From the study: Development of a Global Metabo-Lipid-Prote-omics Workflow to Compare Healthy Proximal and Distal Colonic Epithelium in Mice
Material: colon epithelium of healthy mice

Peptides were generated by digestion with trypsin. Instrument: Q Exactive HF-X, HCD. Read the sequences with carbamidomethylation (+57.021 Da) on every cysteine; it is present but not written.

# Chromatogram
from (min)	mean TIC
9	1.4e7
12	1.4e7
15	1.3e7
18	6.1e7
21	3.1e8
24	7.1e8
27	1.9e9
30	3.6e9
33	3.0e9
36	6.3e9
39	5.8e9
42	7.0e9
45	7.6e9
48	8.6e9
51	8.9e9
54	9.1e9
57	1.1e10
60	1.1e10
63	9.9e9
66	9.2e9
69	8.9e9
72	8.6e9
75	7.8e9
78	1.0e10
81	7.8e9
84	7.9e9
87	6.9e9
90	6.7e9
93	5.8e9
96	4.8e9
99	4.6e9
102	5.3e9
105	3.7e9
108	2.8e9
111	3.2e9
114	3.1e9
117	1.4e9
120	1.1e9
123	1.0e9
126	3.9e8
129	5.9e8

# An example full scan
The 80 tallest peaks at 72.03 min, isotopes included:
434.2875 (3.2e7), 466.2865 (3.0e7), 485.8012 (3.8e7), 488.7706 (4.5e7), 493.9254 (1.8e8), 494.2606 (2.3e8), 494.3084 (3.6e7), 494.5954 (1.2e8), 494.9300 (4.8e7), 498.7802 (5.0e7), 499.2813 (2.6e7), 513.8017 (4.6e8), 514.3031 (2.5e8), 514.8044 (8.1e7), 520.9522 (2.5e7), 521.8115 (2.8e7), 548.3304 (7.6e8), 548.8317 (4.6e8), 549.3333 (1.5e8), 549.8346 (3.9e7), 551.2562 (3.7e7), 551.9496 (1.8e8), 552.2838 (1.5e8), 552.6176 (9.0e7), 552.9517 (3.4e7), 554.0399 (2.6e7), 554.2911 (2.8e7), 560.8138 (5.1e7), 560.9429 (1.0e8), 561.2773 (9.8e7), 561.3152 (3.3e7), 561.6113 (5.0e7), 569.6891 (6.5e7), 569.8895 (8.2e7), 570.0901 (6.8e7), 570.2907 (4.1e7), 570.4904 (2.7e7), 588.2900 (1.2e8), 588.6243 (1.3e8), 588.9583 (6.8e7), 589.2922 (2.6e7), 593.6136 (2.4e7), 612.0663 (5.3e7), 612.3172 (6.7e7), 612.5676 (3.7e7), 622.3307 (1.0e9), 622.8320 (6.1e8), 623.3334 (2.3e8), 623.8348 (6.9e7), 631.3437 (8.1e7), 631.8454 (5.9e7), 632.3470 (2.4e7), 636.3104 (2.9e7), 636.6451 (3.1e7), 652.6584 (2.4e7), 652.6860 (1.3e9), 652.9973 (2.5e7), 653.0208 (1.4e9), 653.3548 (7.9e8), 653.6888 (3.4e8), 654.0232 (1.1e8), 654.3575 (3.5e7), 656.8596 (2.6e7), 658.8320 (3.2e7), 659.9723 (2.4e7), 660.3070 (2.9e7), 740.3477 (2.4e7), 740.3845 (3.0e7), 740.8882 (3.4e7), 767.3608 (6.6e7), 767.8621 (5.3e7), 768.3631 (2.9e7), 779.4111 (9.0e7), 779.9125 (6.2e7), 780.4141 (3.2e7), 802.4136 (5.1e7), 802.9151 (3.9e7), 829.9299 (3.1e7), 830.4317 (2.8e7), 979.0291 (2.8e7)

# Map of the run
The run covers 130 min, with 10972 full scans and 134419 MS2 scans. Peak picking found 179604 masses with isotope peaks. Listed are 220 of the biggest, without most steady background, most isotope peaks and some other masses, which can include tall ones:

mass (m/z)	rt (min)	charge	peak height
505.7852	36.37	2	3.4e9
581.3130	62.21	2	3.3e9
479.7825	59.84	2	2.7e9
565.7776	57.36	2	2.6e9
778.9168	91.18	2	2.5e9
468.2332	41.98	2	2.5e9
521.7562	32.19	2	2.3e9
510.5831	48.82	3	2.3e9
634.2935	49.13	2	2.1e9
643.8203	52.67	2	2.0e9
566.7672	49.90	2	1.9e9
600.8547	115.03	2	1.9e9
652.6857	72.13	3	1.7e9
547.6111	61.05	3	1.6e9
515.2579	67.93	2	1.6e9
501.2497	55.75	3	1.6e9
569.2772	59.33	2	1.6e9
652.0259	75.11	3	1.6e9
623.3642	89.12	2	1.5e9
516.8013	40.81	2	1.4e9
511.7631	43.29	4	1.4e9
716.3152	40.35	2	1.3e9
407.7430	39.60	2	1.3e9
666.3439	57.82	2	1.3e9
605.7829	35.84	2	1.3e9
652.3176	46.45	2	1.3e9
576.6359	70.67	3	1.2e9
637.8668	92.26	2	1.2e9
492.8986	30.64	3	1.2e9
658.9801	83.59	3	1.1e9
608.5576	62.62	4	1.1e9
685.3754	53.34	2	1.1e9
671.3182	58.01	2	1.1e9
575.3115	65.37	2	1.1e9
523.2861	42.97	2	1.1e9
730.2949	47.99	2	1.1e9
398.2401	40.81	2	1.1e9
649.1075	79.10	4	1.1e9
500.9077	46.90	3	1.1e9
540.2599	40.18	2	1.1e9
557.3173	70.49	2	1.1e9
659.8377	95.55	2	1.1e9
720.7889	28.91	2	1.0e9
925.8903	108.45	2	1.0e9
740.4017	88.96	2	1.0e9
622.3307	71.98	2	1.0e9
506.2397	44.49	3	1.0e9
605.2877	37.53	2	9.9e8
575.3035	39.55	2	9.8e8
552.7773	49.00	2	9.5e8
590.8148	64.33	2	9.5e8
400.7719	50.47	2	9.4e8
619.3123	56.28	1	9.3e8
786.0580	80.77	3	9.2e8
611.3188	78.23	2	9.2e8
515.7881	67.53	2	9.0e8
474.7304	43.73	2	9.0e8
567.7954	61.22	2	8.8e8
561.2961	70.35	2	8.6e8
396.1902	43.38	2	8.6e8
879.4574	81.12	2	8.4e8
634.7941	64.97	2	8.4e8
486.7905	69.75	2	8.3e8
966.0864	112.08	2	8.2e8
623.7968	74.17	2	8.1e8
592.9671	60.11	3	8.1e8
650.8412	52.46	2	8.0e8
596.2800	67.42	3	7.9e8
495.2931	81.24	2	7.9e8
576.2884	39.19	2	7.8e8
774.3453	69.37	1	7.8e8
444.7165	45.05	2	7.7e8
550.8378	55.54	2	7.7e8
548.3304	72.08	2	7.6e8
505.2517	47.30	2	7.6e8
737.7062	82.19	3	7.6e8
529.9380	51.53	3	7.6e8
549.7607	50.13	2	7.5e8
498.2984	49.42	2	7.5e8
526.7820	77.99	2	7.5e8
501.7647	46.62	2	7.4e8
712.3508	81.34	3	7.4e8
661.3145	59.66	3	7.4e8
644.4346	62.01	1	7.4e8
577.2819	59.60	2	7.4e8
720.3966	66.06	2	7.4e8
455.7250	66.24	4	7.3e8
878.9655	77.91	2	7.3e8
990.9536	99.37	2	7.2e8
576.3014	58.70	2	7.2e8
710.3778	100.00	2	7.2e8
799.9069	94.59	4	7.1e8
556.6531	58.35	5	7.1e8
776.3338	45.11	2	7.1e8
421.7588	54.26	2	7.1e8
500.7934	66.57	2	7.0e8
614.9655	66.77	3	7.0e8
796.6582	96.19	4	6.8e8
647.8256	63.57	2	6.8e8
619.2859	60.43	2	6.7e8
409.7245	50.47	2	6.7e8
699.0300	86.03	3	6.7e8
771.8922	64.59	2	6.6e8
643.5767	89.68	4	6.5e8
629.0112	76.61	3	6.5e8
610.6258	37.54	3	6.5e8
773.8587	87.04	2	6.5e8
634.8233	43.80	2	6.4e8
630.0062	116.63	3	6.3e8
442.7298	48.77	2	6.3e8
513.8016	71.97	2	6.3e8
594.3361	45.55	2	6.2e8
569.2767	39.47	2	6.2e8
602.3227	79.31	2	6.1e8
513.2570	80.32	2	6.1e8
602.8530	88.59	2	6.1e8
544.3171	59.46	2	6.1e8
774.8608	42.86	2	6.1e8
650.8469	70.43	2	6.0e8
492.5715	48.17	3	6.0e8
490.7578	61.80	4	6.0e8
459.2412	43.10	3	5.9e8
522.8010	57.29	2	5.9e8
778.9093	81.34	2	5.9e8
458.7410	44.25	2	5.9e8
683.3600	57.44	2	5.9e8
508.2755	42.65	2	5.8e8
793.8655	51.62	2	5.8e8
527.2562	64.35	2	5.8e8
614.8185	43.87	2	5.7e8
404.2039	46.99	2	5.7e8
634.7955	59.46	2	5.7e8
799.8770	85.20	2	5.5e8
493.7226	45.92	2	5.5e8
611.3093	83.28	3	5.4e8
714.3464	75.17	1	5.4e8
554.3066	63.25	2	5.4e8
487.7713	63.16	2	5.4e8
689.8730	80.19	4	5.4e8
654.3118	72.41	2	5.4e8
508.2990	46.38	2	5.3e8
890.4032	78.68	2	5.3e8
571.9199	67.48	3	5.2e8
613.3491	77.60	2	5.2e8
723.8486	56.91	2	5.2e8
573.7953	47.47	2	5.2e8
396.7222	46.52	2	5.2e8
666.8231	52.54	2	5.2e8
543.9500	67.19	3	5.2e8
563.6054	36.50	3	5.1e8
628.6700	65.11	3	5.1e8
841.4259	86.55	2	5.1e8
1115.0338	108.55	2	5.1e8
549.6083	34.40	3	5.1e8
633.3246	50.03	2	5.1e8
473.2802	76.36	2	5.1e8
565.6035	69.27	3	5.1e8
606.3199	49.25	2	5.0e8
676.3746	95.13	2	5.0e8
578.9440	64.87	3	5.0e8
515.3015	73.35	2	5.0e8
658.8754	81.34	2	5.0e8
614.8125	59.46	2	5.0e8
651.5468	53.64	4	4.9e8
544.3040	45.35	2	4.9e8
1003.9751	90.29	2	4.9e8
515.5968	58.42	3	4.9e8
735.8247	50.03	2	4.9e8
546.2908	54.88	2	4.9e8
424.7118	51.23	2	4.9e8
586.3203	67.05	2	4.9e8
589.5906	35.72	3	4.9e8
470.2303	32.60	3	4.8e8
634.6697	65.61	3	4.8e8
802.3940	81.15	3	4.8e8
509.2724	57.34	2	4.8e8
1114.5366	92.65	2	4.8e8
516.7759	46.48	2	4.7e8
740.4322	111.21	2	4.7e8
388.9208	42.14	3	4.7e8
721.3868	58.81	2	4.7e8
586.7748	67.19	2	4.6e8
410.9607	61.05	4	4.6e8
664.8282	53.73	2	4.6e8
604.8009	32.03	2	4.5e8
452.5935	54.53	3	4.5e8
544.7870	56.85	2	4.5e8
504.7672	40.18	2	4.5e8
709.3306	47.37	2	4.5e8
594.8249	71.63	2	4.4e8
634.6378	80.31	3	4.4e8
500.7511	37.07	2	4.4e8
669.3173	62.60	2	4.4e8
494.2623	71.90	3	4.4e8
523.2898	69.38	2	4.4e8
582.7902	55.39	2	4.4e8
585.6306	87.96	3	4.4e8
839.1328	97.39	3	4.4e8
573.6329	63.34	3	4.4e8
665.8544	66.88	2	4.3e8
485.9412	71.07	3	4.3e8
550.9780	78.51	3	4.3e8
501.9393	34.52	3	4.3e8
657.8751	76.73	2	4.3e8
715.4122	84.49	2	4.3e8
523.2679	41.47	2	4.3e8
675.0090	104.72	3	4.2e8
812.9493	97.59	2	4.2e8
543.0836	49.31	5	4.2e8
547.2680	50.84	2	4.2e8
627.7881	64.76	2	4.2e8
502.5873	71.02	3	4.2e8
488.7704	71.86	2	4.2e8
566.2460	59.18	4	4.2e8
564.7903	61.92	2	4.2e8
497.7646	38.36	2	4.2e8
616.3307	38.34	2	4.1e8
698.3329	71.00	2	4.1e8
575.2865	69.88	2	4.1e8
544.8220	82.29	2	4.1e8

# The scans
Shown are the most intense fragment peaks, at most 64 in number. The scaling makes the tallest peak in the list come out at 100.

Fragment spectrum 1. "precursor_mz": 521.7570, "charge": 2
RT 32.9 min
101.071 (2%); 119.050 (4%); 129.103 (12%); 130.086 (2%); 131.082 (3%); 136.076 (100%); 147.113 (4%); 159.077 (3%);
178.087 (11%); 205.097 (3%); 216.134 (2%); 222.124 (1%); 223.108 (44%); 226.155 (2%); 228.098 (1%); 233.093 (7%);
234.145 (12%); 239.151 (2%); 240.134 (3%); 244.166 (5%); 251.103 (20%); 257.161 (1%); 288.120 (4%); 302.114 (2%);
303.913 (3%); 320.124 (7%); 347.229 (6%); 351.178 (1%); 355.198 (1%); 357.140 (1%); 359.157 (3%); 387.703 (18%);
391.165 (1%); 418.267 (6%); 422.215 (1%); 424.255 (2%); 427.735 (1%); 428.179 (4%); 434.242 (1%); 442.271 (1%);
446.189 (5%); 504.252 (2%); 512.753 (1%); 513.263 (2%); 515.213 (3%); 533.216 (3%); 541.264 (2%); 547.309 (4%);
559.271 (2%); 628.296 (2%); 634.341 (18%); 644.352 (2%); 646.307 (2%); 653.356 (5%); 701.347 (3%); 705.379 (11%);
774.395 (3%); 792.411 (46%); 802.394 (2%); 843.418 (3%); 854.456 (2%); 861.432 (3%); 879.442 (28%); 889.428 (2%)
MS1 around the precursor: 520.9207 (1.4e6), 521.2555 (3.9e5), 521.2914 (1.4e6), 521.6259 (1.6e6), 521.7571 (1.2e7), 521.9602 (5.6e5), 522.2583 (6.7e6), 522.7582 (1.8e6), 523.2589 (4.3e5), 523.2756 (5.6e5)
Peptide call: YSSASEAISK (almost certain, 99%)
Fragment annotation: 129.103 -> y1-H2O, 130.086 -> y1-NH3, 131.082 -> int SA-CO, 136.076 -> imm. Y, 147.113 -> y1, 159.077 -> int SA, 216.134 -> y2-H2O, 223.108 -> a2, 233.093 -> b2-H2O, 234.145 -> y2, 251.103 -> b2, 288.120 -> int ASE, 320.124 -> b3-H2O, 347.229 -> y3, 359.157 -> int ASEA, 387.703 -> y8-H2O^2+, 391.165 -> b4-H2O, 418.267 -> y4, 512.753 -> parent-H2O^2+, 547.309 -> y5, 634.341 -> y6, 705.379 -> y7, 774.395 -> y8-H2O, 792.411 -> y8, 861.432 -> y9-H2O, 879.442 -> y9

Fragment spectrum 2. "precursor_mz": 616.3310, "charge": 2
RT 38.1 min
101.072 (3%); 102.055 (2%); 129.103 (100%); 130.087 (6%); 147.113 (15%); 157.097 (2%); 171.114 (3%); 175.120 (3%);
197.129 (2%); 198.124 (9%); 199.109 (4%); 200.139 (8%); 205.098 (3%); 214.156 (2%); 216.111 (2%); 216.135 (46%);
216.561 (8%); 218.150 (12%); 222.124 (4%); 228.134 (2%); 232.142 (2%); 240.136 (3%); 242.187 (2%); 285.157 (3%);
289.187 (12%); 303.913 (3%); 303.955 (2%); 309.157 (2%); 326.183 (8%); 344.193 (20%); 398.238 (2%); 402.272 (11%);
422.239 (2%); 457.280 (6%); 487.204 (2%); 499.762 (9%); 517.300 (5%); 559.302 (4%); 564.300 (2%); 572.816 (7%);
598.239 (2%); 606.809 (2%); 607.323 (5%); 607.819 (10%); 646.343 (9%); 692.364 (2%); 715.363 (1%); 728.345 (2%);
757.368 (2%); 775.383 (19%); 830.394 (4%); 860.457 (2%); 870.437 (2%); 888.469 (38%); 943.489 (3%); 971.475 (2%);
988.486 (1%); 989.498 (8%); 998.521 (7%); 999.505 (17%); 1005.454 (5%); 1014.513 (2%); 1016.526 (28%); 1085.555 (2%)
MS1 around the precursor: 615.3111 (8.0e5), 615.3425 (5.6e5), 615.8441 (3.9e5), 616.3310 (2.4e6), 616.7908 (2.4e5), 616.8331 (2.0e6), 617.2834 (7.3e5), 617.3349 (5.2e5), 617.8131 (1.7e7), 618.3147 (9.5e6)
Peptide call: SKQLEEDIAAK (almost certain, 99%)
Fragment annotation: 101.072 -> imm. Q, 102.055 -> imm. E, 129.103 -> y1-H2O, 130.087 -> y1-NH3, 147.113 -> y1, 198.124 -> b2-H2O, 199.109 -> b2-NH3, 200.139 -> y2-H2O, 216.135 -> b2, 218.150 -> y2, 289.187 -> y3, 326.183 -> b3-H2O, 344.193 -> b3, 402.272 -> y4, 457.280 -> b4, 487.204 -> int LEED, 499.762 -> y9-H2O^2+, 517.300 -> y5, 564.300 -> y10-NH3^2+, 572.816 -> y10^2+, 607.323 -> parent-H2O^2+, 607.819 -> parent-NH3^2+, 646.343 -> y6, 715.363 -> b6, 757.368 -> y7-H2O, 775.383 -> y7, 830.394 -> b7, 888.469 -> y8, 998.521 -> y9-H2O, 999.505 -> y9-NH3, 1014.513 -> b9, 1016.526 -> y9, 1085.555 -> b10

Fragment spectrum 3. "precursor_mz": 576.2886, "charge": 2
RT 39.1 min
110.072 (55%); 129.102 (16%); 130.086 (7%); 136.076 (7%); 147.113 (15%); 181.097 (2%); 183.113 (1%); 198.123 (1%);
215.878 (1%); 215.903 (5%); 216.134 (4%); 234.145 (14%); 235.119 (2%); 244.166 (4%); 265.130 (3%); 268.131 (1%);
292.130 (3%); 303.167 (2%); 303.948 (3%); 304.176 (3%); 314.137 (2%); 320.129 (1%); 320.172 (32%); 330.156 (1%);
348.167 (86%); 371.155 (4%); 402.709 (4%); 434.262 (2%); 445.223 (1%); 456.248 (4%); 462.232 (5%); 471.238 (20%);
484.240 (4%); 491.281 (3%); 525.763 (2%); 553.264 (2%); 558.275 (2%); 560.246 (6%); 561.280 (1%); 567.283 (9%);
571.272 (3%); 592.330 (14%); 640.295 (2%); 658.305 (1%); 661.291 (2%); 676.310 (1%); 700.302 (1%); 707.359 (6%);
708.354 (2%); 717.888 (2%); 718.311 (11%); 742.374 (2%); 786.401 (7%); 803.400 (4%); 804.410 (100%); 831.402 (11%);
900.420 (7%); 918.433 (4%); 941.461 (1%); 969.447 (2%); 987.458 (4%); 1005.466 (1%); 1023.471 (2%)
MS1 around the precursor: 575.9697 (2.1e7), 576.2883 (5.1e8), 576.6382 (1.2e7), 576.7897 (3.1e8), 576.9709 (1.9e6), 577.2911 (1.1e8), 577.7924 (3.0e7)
Peptide call: [Gln->pyro-Glu]-QVHPDTGISSK (almost certain, 99%)
Fragment annotation: 110.072 -> imm. H, 129.102 -> y1-H2O, 130.086 -> y1-NH3, 147.113 -> y1, 183.113 -> a2, 216.134 -> y2-H2O, 234.145 -> y2, 235.119 -> int HP, 303.167 -> y3-H2O, 314.137 -> int PDT, 320.172 -> a3, 330.156 -> b3-H2O, 348.167 -> b3, 371.155 -> int PDTG, 402.709 -> y8^2+, 434.262 -> y4, 445.223 -> b4, 462.232 -> y9-H2O^2+, 471.238 -> y9^2+, 484.240 -> int PDTGI, 491.281 -> y5, 560.246 -> b5, 567.283 -> parent-H2O^2+, 571.272 -> int PDTGIS, 592.330 -> y6, 661.291 -> b6, 700.302 -> b7-H2O, 707.359 -> y7, 718.311 -> b7, 786.401 -> y8-H2O, 803.400 -> a8, 804.410 -> y8, 831.402 -> b8, 900.420 -> b9-H2O, 918.433 -> b9, 941.461 -> y9, 987.458 -> b10-H2O, 1005.466 -> b10

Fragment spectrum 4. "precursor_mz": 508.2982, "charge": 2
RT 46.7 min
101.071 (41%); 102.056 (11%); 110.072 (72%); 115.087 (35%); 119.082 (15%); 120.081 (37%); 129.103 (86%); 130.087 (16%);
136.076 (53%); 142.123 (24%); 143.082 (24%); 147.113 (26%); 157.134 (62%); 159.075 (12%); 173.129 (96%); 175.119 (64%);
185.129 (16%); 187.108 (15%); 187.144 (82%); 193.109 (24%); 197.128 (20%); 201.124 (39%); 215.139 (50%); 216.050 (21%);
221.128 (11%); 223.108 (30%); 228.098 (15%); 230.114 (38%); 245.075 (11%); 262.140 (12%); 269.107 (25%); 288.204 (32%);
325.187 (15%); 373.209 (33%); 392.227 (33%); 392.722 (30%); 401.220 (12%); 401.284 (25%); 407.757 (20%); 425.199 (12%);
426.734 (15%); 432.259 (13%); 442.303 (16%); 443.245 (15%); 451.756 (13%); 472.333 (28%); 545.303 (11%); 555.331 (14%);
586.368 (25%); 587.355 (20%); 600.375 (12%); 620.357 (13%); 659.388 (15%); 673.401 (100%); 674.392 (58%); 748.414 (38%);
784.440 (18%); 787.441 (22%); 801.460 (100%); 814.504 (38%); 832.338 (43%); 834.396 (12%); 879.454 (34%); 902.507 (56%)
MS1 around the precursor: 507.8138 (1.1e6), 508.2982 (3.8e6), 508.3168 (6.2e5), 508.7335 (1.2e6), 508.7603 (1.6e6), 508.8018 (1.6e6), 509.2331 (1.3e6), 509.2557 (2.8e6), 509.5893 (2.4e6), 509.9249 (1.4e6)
Peptide call: ITQSNAILR (almost certain, 99%)
Fragment annotation: 101.071 -> imm. Q, 175.119 -> y1, 187.144 -> a2, 197.128 -> b2-H2O, 215.139 -> b2, 288.204 -> y2, 325.187 -> b3-H2O, 392.227 -> y7-H2O^2+, 392.722 -> y7-NH3^2+, 401.284 -> y3, 443.245 -> y8-NH3^2+, 451.756 -> y8^2+, 586.368 -> y5, 673.401 -> y6, 784.440 -> y7-NH3, 801.460 -> y7, 902.507 -> y8

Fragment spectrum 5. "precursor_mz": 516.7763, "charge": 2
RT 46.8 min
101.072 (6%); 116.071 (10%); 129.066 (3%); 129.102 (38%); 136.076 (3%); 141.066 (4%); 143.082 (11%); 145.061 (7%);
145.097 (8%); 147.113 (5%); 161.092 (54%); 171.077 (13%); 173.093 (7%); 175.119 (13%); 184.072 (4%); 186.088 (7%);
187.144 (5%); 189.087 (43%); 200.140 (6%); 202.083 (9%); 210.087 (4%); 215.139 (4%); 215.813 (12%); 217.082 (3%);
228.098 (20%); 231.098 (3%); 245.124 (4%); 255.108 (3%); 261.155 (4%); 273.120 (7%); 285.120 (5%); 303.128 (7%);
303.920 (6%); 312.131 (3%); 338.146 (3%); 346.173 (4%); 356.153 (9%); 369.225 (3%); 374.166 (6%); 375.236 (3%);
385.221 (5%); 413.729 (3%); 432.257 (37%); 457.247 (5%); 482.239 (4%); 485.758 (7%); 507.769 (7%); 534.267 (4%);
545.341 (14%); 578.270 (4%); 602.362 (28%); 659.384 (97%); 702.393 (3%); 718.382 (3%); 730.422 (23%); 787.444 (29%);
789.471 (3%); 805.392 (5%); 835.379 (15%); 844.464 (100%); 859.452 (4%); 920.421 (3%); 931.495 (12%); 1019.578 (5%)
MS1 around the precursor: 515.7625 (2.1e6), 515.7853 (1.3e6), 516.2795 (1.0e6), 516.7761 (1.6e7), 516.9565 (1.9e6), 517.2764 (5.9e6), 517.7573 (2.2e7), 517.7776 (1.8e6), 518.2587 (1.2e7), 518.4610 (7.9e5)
Peptide call: TSGGAGGLGSLR (almost certain, 99%)
Fragment annotation: 101.072 -> int GA-CO, 129.066 -> int GA, 145.061 -> int SG, 161.092 -> a2, 171.077 -> b2-H2O, 175.119 -> y1, 184.072 -> int SGG-H2O, 186.088 -> int GGA, 189.087 -> b2, 202.083 -> int SGG, 228.098 -> b3-H2O, 273.120 -> int SGGA, 285.120 -> b4-H2O, 303.128 -> b4, 346.173 -> a5, 356.153 -> b5-H2O, 374.166 -> b5, 375.236 -> y3, 385.221 -> y9-H2O^2+, 413.729 -> y10-H2O^2+, 432.257 -> y4, 457.247 -> y11-H2O^2+, 507.769 -> parent-H2O^2+, 545.341 -> y5, 602.362 -> y6, 659.384 -> y7, 730.422 -> y8, 787.444 -> y9, 844.464 -> y10, 931.495 -> y11

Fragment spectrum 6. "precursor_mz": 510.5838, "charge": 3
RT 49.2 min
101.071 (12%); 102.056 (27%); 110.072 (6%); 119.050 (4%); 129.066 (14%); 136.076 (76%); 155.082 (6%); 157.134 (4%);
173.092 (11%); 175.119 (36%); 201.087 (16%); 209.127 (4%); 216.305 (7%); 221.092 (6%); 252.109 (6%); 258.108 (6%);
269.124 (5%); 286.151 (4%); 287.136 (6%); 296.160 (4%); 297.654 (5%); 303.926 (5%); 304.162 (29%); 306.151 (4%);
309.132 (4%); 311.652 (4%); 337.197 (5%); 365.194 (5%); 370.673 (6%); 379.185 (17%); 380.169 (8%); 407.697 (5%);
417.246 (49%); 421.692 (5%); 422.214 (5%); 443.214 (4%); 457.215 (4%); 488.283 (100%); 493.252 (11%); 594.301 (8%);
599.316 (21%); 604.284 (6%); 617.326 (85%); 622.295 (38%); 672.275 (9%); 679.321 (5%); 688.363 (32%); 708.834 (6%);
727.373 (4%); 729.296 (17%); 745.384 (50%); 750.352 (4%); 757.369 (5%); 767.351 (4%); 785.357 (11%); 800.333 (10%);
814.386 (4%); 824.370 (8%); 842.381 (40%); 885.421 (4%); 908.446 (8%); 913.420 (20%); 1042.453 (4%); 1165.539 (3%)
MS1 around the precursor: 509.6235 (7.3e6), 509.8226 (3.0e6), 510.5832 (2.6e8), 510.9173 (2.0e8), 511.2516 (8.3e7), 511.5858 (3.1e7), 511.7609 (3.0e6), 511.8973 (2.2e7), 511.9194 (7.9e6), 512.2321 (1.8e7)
Peptide call: IGGHGAEYGAEALER (almost certain, 99%)
Fragment annotation: 101.071 -> int GA-CO, 102.056 -> imm. E, 110.072 -> imm. H, 129.066 -> int GA, 136.076 -> imm. Y, 173.092 -> int AE-CO, 175.119 -> y1, 201.087 -> int AE, 209.127 -> y3^2+, 221.092 -> int YG, 252.109 -> int GGH, 258.108 -> int GAE, 286.151 -> y2-H2O, 287.136 -> y2-NH3, 304.162 -> y2, 309.132 -> int GGHG, 311.652 -> b7^2+, 337.197 -> a4, 365.194 -> b4, 417.246 -> y3, 421.692 -> b9^2+, 422.214 -> b5, 443.214 -> int EALE, 457.215 -> b10^2+, 488.283 -> y4, 493.252 -> b6, 594.301 -> a7, 599.316 -> y5-H2O, 604.284 -> b7-H2O, 617.326 -> y5, 622.295 -> b7, 688.363 -> y6, 708.834 -> y14^2+, 727.373 -> y7-H2O, 745.384 -> y7, 757.369 -> a8, 767.351 -> b8-H2O, 785.357 -> b8, 814.386 -> a9, 824.370 -> b9-H2O, 842.381 -> b9, 885.421 -> a10, 908.446 -> y8, 913.420 -> b10, 1042.453 -> b11, 1165.539 -> y11

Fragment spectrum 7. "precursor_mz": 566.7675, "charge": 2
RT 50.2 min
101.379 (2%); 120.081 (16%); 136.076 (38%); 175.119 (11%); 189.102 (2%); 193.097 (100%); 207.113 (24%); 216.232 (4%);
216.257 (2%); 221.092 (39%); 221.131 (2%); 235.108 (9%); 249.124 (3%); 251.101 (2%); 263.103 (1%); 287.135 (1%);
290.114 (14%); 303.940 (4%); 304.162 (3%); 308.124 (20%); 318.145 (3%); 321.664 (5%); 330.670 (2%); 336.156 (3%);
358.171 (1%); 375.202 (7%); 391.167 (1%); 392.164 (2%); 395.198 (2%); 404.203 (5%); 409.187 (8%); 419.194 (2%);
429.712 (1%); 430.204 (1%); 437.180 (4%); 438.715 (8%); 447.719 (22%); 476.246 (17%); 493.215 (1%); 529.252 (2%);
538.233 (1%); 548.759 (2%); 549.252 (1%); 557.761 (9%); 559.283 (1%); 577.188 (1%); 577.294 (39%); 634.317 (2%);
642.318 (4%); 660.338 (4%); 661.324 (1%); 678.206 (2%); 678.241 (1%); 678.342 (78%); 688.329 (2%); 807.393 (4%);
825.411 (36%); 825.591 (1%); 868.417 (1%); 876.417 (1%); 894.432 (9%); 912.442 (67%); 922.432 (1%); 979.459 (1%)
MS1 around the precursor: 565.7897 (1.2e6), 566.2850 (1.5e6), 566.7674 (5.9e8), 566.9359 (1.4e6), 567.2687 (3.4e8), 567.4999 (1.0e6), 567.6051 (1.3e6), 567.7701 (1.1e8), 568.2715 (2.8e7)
Peptide call: GYSFTTTAER (almost certain, 99%)
Fragment annotation: 120.081 -> imm. F, 136.076 -> imm. Y, 175.119 -> y1, 193.097 -> a2, 207.113 -> int SF-CO, 221.092 -> b2, 221.131 -> int FT-CO, 235.108 -> int SF, 249.124 -> int FT, 251.101 -> int YS, 287.135 -> y2-NH3, 290.114 -> b3-H2O, 304.162 -> y2, 308.124 -> b3, 318.145 -> int SFT-H2O, 330.670 -> y6-H2O^2+, 336.156 -> int SFT, 358.171 -> y3-NH3, 375.202 -> y3, 404.203 -> y7-H2O^2+, 437.180 -> b4-H2O, 447.719 -> y8-H2O^2+, 476.246 -> y4, 529.252 -> y9-H2O^2+, 538.233 -> b5-H2O, 557.761 -> parent-H2O^2+, 559.283 -> y5-H2O, 577.294 -> y5, 660.338 -> y6-H2O, 678.342 -> y6, 807.393 -> y7-H2O, 825.411 -> y7, 894.432 -> y8-H2O, 912.442 -> y8

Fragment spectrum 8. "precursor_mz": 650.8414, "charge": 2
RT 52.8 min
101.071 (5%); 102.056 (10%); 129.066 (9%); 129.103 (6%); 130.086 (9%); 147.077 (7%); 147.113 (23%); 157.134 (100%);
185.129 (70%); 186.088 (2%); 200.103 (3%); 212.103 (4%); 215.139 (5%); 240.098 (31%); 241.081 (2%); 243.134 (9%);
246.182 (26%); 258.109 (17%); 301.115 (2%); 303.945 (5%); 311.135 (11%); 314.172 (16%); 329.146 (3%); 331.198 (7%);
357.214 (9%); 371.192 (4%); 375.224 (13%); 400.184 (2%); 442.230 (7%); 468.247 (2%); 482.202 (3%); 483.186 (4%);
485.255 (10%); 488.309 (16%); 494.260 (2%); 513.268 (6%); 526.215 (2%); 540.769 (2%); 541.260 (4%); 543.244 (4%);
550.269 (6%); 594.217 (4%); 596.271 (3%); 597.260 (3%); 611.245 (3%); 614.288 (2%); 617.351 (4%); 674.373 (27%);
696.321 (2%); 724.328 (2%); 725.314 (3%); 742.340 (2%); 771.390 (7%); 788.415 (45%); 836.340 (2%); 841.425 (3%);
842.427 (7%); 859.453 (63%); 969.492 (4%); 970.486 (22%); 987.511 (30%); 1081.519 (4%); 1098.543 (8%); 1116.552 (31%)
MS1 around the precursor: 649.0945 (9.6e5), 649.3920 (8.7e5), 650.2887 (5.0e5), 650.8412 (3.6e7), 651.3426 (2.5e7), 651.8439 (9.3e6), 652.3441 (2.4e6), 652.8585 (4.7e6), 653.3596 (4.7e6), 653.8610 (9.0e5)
Peptide call: ALEQANGELEVK (almost certain, 99%)
Fragment annotation: 101.071 -> imm. Q, 102.056 -> imm. E, 129.103 -> y1-H2O, 130.086 -> y1-NH3, 147.113 -> y1, 157.134 -> a2, 185.129 -> b2, 186.088 -> int AN, 200.103 -> int QA, 215.139 -> int LE-CO, 240.098 -> int EQ-H2O, 243.134 -> int LE, 246.182 -> y2, 258.109 -> int EQ, 301.115 -> int NGE, 311.135 -> int EQA-H2O, 314.172 -> b3, 329.146 -> int EQA, 357.214 -> y3-H2O, 371.192 -> int LEQ, 375.224 -> y3, 442.230 -> b4, 485.255 -> y9-H2O^2+, 488.309 -> y4, 494.260 -> y9^2+, 513.268 -> b5, 550.269 -> y10-NH3^2+, 617.351 -> y5, 674.373 -> y6, 771.390 -> y7-NH3, 788.415 -> y7, 842.427 -> y8-NH3, 859.453 -> y8, 970.486 -> y9-NH3, 987.511 -> y9, 1098.543 -> y10-H2O, 1116.552 -> y10

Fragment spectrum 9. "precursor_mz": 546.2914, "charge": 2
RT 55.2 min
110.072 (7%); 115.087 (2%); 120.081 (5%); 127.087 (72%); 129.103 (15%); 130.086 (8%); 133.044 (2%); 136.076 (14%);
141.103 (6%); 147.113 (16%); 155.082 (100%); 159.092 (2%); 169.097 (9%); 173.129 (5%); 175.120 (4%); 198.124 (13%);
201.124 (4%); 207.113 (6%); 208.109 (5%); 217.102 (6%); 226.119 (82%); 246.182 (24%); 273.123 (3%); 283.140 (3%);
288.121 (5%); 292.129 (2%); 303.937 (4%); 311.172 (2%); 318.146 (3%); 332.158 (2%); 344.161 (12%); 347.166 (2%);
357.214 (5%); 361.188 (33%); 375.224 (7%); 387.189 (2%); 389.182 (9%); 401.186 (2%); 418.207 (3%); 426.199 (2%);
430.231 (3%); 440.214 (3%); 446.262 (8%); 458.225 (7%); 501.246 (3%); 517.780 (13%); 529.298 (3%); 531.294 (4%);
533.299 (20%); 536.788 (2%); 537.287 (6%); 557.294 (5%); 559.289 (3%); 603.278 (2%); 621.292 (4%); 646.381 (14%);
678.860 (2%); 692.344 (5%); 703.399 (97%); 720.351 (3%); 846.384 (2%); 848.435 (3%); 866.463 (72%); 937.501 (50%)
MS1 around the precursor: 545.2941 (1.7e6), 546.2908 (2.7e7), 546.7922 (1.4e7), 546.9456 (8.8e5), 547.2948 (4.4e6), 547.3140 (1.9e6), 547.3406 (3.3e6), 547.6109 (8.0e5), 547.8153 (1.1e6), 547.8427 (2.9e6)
Peptide call: GPAYGLSAEVK (almost certain, 99%)
Fragment annotation: 127.087 -> a2, 129.103 -> y1-H2O, 130.086 -> y1-NH3, 136.076 -> imm. Y, 141.103 -> int PA-CO, 147.113 -> y1, 155.082 -> b2, 169.097 -> int PA, 173.129 -> int LS-CO, 198.124 -> a3, 201.124 -> int LS, 208.109 -> b3-H2O, 226.119 -> b3, 246.182 -> y2, 288.121 -> int SAE, 292.129 -> int AYG, 332.158 -> int PAY, 357.214 -> y3-H2O, 361.188 -> a4, 375.224 -> y3, 387.189 -> int SAEV, 389.182 -> b4, 446.262 -> y4, 517.780 -> y10^2+, 531.294 -> a6, 533.299 -> y5, 537.287 -> parent-H2O^2+, 559.289 -> b6, 646.381 -> y6, 703.399 -> y7, 866.463 -> y8, 937.501 -> y9

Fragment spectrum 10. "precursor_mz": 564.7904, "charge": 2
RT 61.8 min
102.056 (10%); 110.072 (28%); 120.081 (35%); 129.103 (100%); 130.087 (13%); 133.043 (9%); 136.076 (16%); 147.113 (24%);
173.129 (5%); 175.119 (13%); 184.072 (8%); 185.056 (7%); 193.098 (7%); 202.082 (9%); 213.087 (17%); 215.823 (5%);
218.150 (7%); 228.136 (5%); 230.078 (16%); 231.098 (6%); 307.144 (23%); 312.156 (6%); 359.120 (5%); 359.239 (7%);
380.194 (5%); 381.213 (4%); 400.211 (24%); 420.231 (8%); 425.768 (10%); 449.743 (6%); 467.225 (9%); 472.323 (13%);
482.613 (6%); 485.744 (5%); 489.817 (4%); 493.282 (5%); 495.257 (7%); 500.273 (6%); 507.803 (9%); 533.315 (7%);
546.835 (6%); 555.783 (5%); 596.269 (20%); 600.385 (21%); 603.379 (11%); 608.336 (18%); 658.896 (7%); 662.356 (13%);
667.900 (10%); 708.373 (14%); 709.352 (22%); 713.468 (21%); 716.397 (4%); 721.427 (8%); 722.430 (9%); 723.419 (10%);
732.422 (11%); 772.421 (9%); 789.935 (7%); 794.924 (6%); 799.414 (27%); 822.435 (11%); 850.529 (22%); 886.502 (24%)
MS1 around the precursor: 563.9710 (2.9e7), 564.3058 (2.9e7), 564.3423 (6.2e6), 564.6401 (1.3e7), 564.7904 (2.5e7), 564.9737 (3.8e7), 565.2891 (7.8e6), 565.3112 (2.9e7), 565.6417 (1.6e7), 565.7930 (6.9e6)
Peptide call: [Acetyl]-STVHEILCK (almost certain, 99%)
Fragment annotation: 102.056 -> a1, 110.072 -> imm. H, 129.103 -> y1-H2O, 130.087 -> y1-NH3, 133.043 -> imm. C(cam), 147.113 -> y1, 213.087 -> b2-H2O, 231.098 -> b2, 307.144 -> y2, 312.156 -> b3-H2O, 380.194 -> int HEI, 400.211 -> y6^2+, 420.231 -> y3, 449.743 -> y7^2+, 467.225 -> b4, 500.273 -> y8^2+, 533.315 -> y4, 555.783 -> parent-H2O^2+, 596.269 -> b5, 662.356 -> y5, 709.352 -> b6, 799.414 -> y6, 822.435 -> b7

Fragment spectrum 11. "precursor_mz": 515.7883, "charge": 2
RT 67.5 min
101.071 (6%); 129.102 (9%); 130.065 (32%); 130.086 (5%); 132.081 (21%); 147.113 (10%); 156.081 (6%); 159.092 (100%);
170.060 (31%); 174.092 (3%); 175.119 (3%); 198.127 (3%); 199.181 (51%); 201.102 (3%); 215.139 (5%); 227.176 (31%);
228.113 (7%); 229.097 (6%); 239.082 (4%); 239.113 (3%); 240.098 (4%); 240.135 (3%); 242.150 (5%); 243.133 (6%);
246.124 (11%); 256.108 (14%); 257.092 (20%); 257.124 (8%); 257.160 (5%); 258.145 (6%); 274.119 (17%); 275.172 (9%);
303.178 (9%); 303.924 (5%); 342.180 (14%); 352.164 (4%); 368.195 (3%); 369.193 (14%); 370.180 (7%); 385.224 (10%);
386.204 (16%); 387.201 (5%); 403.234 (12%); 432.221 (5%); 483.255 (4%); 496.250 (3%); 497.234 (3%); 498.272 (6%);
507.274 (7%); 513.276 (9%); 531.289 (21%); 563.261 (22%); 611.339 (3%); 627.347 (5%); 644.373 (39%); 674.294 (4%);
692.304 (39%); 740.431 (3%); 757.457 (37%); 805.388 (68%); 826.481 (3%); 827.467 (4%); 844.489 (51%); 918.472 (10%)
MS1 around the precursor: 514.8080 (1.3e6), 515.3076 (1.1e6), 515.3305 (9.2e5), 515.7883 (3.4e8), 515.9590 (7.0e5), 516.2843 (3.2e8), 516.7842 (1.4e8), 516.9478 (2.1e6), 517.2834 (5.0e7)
Peptide call: WSLLQQQK (almost certain, 99%)
Fragment annotation: 101.071 -> imm. Q, 129.102 -> y1-H2O, 130.086 -> y1-NH3, 147.113 -> y1, 159.092 -> imm. W, 242.150 -> int LQ, 246.124 -> a2, 256.108 -> b2-H2O, 257.124 -> int QQ, 257.160 -> y2-H2O, 258.145 -> y2-NH3, 274.119 -> b2, 275.172 -> y2, 369.193 -> b3-H2O, 386.204 -> y3-NH3, 387.201 -> b3, 403.234 -> y3, 507.274 -> parent-NH3^2+, 513.276 -> y4-H2O, 531.289 -> y4, 627.347 -> y5-NH3, 644.373 -> y5, 740.431 -> y6-NH3, 757.457 -> y6, 826.481 -> y7-H2O, 827.467 -> y7-NH3, 844.489 -> y7
Further peaks fit a co-eluting peptide: LLIEMEQR/2 at m/z 516.28, with 175.119 -> y1, 227.176 -> b2, 303.178 -> y2, 432.221 -> y3, 563.261 -> y4, 692.304 -> y5, 805.388 -> y6, 918.472 -> y7

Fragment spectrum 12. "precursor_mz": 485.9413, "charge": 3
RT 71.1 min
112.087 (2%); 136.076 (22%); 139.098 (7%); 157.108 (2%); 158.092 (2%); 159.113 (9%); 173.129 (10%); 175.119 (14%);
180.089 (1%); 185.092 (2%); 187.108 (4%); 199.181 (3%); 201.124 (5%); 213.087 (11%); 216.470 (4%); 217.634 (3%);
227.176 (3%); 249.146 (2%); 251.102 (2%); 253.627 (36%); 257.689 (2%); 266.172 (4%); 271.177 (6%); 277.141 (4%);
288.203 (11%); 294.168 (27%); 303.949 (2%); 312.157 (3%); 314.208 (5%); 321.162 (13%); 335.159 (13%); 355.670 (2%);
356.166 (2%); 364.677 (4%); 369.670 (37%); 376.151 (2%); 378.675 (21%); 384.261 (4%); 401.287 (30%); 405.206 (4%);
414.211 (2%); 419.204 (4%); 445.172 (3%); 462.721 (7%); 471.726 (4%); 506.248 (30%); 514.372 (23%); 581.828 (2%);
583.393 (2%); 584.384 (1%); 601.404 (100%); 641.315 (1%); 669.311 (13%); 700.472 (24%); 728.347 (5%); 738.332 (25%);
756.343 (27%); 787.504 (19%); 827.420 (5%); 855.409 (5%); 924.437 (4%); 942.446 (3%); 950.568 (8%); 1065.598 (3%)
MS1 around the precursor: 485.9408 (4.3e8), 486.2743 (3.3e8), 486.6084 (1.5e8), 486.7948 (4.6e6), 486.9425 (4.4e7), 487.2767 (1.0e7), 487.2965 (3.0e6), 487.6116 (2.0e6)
Peptide call: RHPDYSVSLLLR (almost certain, 99%)
Fragment annotation: 112.087 -> imm. R-NH3, 136.076 -> imm. Y, 157.108 -> y1-H2O, 158.092 -> y1-NH3, 173.129 -> int SL-CO, 175.119 -> y1, 185.092 -> int PD-CO, 187.108 -> b3-H2O^2+, 199.181 -> int LL-CO, 201.124 -> int SL, 213.087 -> int PD, 227.176 -> int LL, 251.102 -> int YS, 253.627 -> b4^2+, 257.689 -> y4^2+, 266.172 -> a2, 271.177 -> y2-NH3, 277.141 -> b2-NH3, 288.203 -> y2, 294.168 -> b2, 314.208 -> int SLL, 335.159 -> b5^2+, 369.670 -> b6-H2O^2+, 376.151 -> int PDY, 378.675 -> b6^2+, 384.261 -> y3-NH3, 401.287 -> y3, 419.204 -> b7-H2O^2+, 462.721 -> b8-H2O^2+, 471.726 -> b8^2+, 506.248 -> b4, 514.372 -> y4, 581.828 -> y10^2+, 583.393 -> y5-H2O, 601.404 -> y5, 641.315 -> a5, 669.311 -> b5, 700.472 -> y6, 728.347 -> a6, 738.332 -> b6-H2O, 756.343 -> b6, 787.504 -> y7, 827.420 -> a7, 855.409 -> b7, 924.437 -> b8-H2O, 942.446 -> b8, 950.568 -> y8, 1065.598 -> y9

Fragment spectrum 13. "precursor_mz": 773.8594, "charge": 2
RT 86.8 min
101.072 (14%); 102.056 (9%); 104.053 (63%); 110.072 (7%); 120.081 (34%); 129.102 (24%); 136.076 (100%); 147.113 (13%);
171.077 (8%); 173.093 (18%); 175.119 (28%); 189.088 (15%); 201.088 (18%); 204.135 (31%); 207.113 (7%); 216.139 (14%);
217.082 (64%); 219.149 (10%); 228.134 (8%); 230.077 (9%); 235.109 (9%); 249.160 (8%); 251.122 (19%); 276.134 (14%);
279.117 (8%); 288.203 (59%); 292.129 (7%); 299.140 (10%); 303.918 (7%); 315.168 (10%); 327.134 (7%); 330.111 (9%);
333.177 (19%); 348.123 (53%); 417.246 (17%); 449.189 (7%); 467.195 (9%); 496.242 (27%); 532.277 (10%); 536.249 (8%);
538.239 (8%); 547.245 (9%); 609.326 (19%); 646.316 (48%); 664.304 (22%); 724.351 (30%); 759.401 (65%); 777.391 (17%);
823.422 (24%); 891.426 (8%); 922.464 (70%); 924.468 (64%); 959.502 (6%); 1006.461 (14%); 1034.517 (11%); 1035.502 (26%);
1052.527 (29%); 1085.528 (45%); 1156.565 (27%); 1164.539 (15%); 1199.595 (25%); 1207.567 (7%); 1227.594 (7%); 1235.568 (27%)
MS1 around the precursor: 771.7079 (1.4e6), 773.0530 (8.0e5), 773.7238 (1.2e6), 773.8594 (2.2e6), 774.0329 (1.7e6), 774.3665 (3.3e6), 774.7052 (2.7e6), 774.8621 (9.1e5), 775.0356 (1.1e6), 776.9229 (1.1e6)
Peptide call: TDMFQTVDLYEGK (almost certain, 99%)
Fragment annotation: 101.072 -> imm. Q, 102.056 -> imm. E, 104.053 -> imm. M, 120.081 -> imm. F, 129.102 -> y1-H2O, 136.076 -> imm. Y, 147.113 -> y1, 189.088 -> a2, 204.135 -> y2, 217.082 -> b2, 251.122 -> int MF-CO, 276.134 -> int FQ, 279.117 -> int MF, 315.168 -> y3-H2O, 330.111 -> b3-H2O, 333.177 -> y3, 348.123 -> b3, 496.242 -> y4, 609.326 -> y5, 724.351 -> y6, 823.422 -> y7, 924.468 -> y8, 1034.517 -> y9-H2O, 1035.502 -> y9-NH3, 1052.527 -> y9, 1199.595 -> y10
Further peaks fit a co-eluting peptide: SREYQLNDSAAYYLNDLER/3 at m/z 774.03, with 175.119 -> y1, 417.246 -> y3, 532.277 -> y4, 536.249 -> b4, 646.316 -> y5, 664.304 -> b5, 759.401 -> y6, 777.391 -> b6, 922.464 -> y7, 1006.461 -> b8, 1085.528 -> y8, 1156.565 -> y9, 1227.594 -> y10, 1235.568 -> b11

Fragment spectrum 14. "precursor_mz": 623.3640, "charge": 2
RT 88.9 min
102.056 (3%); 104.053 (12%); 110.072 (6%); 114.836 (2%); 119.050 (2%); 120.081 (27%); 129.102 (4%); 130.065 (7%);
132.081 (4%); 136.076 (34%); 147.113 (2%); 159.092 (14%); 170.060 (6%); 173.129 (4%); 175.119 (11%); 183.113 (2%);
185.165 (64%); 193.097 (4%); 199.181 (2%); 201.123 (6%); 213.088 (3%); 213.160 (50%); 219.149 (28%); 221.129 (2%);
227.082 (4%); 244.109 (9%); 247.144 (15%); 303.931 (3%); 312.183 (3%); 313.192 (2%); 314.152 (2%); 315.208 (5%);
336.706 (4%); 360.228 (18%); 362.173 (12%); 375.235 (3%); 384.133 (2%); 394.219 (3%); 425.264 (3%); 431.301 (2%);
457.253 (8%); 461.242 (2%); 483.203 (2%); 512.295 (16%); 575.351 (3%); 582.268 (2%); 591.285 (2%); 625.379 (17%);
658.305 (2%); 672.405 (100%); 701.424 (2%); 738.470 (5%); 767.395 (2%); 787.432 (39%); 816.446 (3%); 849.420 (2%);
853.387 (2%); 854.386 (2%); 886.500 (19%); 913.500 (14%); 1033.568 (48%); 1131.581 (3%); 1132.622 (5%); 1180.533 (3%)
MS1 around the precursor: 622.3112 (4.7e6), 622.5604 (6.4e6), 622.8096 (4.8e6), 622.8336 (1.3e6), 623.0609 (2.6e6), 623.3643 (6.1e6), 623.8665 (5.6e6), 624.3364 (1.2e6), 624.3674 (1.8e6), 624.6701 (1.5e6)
Peptide call: IVFVDPSLTVR (almost certain, 99%)
Fragment annotation: 120.081 -> imm. F, 173.129 -> int SL-CO, 175.119 -> y1, 183.113 -> int SL-H2O, 185.165 -> a2, 201.123 -> int SL, 213.088 -> int DP, 213.160 -> b2, 219.149 -> int VF-CO, 247.144 -> int VF, 336.706 -> y6^2+, 360.228 -> b3, 362.173 -> int FVD, 375.235 -> y3, 394.219 -> y7^2+, 461.242 -> int VFVD, 575.351 -> y5, 672.405 -> y6, 787.432 -> y7, 886.500 -> y8, 1033.568 -> y9
Further peaks fit a co-eluting peptide: DHMVVTSELDFGNSWK/3 at m/z 622.29, with 147.113 -> y1, 384.133 -> b3, 483.203 -> b4, 582.268 -> b5, 591.285 -> y5, 853.387 -> y7

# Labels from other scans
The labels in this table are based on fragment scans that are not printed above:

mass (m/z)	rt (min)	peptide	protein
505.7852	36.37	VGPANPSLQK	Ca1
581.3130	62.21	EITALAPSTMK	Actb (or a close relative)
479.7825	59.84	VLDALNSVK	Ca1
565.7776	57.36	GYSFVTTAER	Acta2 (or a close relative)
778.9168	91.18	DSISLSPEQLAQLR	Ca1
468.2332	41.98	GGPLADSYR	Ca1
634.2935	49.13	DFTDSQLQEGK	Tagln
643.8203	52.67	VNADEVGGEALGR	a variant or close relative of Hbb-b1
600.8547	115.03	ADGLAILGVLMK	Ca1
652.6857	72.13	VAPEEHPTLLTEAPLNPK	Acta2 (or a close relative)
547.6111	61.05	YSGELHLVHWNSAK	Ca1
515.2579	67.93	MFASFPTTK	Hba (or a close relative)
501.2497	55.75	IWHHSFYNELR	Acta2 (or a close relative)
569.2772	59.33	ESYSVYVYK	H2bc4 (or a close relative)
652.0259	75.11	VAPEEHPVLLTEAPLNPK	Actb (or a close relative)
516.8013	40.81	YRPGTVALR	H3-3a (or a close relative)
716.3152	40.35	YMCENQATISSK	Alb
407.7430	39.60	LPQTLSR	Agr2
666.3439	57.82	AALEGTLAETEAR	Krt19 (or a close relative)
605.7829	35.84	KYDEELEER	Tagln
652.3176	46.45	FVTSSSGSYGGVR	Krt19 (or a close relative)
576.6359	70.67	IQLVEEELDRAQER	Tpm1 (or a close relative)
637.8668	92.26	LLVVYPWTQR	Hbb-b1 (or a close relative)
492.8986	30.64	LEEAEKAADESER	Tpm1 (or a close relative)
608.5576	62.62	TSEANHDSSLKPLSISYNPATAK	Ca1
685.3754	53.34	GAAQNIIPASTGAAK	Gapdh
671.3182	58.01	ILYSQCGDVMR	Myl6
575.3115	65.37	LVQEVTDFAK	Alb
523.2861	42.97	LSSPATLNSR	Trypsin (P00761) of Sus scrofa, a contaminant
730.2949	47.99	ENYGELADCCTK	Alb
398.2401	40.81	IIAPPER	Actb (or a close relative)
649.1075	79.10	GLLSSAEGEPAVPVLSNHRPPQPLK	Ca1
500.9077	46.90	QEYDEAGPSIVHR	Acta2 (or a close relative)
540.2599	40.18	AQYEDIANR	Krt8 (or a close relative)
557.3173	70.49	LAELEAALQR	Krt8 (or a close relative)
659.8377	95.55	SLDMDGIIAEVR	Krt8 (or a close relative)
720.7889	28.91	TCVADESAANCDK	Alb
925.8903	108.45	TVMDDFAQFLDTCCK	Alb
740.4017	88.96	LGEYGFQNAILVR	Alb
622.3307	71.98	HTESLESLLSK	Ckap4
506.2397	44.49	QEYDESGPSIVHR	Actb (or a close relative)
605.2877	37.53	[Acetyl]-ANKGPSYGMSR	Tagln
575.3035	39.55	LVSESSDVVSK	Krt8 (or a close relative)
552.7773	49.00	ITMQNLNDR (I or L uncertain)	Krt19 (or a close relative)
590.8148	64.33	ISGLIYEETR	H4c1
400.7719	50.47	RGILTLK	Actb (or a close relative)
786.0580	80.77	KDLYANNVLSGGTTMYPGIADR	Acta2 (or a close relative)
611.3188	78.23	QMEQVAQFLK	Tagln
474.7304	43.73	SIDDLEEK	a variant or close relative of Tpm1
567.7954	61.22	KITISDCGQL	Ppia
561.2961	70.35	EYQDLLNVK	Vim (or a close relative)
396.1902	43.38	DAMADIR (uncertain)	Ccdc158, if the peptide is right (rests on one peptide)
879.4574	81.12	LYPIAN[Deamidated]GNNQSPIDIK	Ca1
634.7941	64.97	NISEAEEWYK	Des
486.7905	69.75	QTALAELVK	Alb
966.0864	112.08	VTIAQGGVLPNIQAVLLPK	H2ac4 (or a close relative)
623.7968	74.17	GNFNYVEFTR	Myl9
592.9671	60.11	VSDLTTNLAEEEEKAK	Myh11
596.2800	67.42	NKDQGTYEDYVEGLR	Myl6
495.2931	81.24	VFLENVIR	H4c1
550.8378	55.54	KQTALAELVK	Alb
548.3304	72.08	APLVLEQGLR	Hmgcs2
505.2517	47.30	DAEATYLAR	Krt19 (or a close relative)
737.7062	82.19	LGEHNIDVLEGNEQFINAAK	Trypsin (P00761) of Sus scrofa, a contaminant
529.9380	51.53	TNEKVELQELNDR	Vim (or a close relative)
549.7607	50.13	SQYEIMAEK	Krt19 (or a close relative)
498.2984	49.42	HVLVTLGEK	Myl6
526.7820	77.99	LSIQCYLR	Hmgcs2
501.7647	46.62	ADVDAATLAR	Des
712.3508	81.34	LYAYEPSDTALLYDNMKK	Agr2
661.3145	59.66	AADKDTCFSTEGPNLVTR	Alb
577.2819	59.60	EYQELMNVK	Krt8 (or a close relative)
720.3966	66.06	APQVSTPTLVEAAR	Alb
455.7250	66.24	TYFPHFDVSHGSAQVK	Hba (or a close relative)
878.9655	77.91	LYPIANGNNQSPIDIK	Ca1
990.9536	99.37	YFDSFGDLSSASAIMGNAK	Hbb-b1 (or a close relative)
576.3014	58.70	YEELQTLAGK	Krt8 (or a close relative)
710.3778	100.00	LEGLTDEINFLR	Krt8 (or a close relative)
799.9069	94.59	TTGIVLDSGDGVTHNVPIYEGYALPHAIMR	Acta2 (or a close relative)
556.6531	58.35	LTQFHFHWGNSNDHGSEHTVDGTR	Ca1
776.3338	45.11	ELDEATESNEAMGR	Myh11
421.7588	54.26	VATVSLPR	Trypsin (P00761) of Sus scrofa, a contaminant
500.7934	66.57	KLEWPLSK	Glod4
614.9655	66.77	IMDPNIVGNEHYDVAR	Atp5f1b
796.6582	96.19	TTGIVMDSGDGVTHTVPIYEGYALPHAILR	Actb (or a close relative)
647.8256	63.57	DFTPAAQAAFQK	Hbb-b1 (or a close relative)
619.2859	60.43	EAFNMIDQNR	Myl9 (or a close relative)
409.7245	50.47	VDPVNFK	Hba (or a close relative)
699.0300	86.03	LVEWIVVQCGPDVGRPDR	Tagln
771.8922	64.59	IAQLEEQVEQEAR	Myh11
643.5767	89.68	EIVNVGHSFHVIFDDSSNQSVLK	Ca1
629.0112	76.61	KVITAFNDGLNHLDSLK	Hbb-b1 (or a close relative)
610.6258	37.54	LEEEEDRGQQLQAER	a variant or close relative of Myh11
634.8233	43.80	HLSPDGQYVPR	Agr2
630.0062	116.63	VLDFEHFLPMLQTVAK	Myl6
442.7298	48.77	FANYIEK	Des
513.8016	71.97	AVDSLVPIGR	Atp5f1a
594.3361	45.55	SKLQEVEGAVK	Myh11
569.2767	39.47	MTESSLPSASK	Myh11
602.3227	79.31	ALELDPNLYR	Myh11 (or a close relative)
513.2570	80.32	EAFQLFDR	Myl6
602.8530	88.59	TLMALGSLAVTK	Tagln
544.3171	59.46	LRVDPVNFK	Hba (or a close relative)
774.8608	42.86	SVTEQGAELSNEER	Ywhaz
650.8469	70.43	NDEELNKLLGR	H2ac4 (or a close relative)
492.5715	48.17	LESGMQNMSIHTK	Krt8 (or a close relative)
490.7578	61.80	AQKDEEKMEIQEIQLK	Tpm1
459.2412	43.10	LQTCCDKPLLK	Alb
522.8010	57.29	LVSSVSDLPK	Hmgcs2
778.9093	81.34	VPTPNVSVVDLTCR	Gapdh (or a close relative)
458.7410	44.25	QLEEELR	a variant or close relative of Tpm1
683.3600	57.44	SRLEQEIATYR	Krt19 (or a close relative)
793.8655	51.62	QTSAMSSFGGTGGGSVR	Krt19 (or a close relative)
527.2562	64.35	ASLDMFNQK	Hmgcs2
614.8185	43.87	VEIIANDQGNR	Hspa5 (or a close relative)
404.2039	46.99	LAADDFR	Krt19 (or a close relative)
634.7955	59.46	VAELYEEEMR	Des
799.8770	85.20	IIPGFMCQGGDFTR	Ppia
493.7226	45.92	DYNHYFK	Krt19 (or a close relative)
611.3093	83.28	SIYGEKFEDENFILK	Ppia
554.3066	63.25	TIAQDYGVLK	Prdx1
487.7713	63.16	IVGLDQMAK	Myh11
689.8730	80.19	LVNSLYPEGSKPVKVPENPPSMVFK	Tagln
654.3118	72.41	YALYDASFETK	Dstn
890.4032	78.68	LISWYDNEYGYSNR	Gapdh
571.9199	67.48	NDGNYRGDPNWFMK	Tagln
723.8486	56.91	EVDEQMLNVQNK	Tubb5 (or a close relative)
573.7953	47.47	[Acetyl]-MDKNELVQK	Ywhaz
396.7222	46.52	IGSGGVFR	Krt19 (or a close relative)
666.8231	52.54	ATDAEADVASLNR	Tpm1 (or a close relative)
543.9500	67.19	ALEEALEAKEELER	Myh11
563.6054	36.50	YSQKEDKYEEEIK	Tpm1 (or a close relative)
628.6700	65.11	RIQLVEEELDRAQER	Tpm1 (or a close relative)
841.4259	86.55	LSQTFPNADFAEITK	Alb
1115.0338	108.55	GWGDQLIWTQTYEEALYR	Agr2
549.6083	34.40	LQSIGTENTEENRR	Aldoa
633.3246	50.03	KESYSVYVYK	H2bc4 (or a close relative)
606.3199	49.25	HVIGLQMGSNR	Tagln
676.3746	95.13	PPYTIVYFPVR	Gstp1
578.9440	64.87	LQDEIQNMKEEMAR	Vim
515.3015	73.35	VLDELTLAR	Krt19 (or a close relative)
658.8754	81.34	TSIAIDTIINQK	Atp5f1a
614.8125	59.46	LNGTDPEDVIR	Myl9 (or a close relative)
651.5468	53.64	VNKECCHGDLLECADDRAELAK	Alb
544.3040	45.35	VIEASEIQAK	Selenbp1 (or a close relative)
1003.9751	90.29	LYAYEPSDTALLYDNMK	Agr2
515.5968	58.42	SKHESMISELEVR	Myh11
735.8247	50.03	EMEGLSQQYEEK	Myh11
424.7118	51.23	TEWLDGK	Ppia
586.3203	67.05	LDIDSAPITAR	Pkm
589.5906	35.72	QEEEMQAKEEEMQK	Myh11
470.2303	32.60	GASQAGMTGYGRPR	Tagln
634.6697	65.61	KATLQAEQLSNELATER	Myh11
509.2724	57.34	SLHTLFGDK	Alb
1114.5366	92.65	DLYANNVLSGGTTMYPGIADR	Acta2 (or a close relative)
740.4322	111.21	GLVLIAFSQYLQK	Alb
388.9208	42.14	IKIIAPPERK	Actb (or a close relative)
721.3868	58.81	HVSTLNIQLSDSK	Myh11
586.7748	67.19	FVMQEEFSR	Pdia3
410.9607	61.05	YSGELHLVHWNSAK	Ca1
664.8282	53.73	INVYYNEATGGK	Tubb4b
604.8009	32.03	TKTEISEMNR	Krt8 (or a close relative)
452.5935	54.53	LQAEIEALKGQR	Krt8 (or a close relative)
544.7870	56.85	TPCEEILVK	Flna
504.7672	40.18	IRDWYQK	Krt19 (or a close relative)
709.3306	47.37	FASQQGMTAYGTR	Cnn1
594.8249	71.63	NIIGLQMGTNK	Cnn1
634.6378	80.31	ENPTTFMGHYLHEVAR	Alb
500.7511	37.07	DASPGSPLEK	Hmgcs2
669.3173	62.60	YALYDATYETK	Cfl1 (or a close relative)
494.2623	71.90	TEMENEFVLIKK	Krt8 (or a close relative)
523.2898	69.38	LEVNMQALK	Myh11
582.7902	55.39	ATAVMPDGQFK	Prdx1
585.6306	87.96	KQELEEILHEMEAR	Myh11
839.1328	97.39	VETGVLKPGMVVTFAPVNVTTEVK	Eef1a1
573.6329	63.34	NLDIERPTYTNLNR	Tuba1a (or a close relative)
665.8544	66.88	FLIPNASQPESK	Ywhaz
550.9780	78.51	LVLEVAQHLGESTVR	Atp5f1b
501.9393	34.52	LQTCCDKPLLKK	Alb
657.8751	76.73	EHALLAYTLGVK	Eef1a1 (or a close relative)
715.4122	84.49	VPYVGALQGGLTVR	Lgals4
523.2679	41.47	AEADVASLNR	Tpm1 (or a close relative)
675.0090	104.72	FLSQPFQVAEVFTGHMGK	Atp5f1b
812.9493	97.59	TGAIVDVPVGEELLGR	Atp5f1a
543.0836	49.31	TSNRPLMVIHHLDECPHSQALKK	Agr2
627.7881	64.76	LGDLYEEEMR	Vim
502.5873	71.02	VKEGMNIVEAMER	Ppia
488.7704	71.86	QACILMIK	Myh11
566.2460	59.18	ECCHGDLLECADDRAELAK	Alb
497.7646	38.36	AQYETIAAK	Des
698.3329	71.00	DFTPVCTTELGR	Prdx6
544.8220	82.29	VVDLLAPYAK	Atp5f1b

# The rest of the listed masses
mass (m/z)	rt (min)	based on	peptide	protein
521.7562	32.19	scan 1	YSSASEAISK	Ca1
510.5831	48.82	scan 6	IGGHGAEYGAEALER	Hba (or a close relative)
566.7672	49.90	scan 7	GYSFTTTAER	Actb (or a close relative)
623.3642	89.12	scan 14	IVFVDPSLTVR	Agr2
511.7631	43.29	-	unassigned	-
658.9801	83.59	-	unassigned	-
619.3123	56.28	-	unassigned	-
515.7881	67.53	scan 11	WSLLQQQK	Krt8 (or a close relative)
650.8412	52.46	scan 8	ALEQANGELEVK	Krt19 (or a close relative)
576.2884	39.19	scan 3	[Gln->pyro-Glu]-QVHPDTGISSK	H2bc4 (or a close relative)
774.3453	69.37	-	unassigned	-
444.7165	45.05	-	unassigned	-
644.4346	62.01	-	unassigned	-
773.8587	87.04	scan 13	TDMFQTVDLYEGK	Tagln
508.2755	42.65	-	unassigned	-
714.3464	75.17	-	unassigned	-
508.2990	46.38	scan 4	ITQSNAILR	Gstm1 (or a close relative)
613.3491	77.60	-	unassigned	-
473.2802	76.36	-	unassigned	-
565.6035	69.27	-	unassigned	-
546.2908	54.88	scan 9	GPAYGLSAEVK	Cnn1
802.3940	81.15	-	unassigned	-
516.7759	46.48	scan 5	TSGGAGGLGSLR	Des
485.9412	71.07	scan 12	RHPDYSVSLLLR	Alb
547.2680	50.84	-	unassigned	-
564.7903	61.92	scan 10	[Acetyl]-STVHEILCK	Anxa2
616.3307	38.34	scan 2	SKQLEEDIAAK	Tpm1
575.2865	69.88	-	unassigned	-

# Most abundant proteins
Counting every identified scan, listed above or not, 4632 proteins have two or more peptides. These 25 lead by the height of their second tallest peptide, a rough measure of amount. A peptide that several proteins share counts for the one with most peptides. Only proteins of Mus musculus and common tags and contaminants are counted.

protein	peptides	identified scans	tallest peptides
Actin, cytoplasmic 1 (Actb, P60710)	79	401	3.7e9 3.3e9 2.7e9
Carbonic anhydrase 1 (Ca1, P13634)	59	335	3.4e9 2.7e9 2.5e9
Actin, aortic smooth muscle (Acta2, P62737)	38	320	2.6e9 1.7e9 1.6e9
Hemoglobin subunit beta-1 (Hbb-b1, P02088)	44	180	2.0e9 1.6e9 1.2e9
Hemoglobin subunit alpha (Hba, P01942)	41	166	2.3e9 1.6e9 7.3e8
Histone H2B type 1-C/E/G (H2bc4, Q6ZWY9) (or a close relative)	17	62	1.6e9 1.5e9 1.2e9
Keratin, type I cytoskeletal 19 (Krt19, P19001)	57	199	1.3e9 1.3e9 9.5e8
Transgelin (Tagln, P37804)	47	186	2.1e9 1.3e9 9.9e8
Anterior gradient protein 2 homolog (Agr2, O88312)	31	145	1.5e9 1.3e9 7.4e8
Tropomyosin alpha-1 chain (Tpm1, P58771)	58	130	1.2e9 1.2e9 9.0e8
Albumin (Alb, P07724)	88	334	1.3e9 1.1e9 1.1e9
Keratin, type II cytoskeletal 8 (Krt8, P11679)	74	242	1.1e9 1.1e9 1.1e9
Myosin light polypeptide 6 (Myl6, Q60605)	23	101	1.1e9 1.1e9 7.9e8
Histone H2A type 1-B (H2ac4, C0HKE1) (or a close relative)	19	53	1.4e9 8.2e8 7.1e8
Histone H4 (H4c1, P62806)	22	61	9.5e8 7.9e8 7.2e8
Vimentin (Vim, P20152)	67	174	8.6e8 7.6e8 5.0e8
Trypsin (P00761, Sus scrofa), a common contaminant	14	55	1.1e9 7.6e8 7.1e8
Hydroxymethylglutaryl-CoA synthase, mitochondrial (Hmgcs2, P54869)	49	185	7.6e8 7.5e8 5.9e8
Desmin (Des, P31001)	62	198	8.4e8 7.4e8 6.3e8
Histone H3.3 (H3-3a, P84244) (or a close relative)	12	24	1.4e9 7.3e8 3.9e8
Myosin-11 (Myh11, O08638)	247	690	8.1e8 7.1e8 6.6e8
Myosin regulatory light polypeptide 9 (Myl9, Q9CQ19)	25	90	8.1e8 6.7e8 5.0e8
Glyceraldehyde-3-phosphate dehydrogenase (Gapdh, P16858)	50	191	1.1e9 6.4e8 5.9e8
Elongation factor 1-alpha 1 (Eef1a1, P10126)	40	115	8.4e8 6.3e8 4.4e8
Peptidyl-prolyl cis-trans isomerase A (Ppia, P17742)	27	83	8.8e8 5.5e8 5.4e8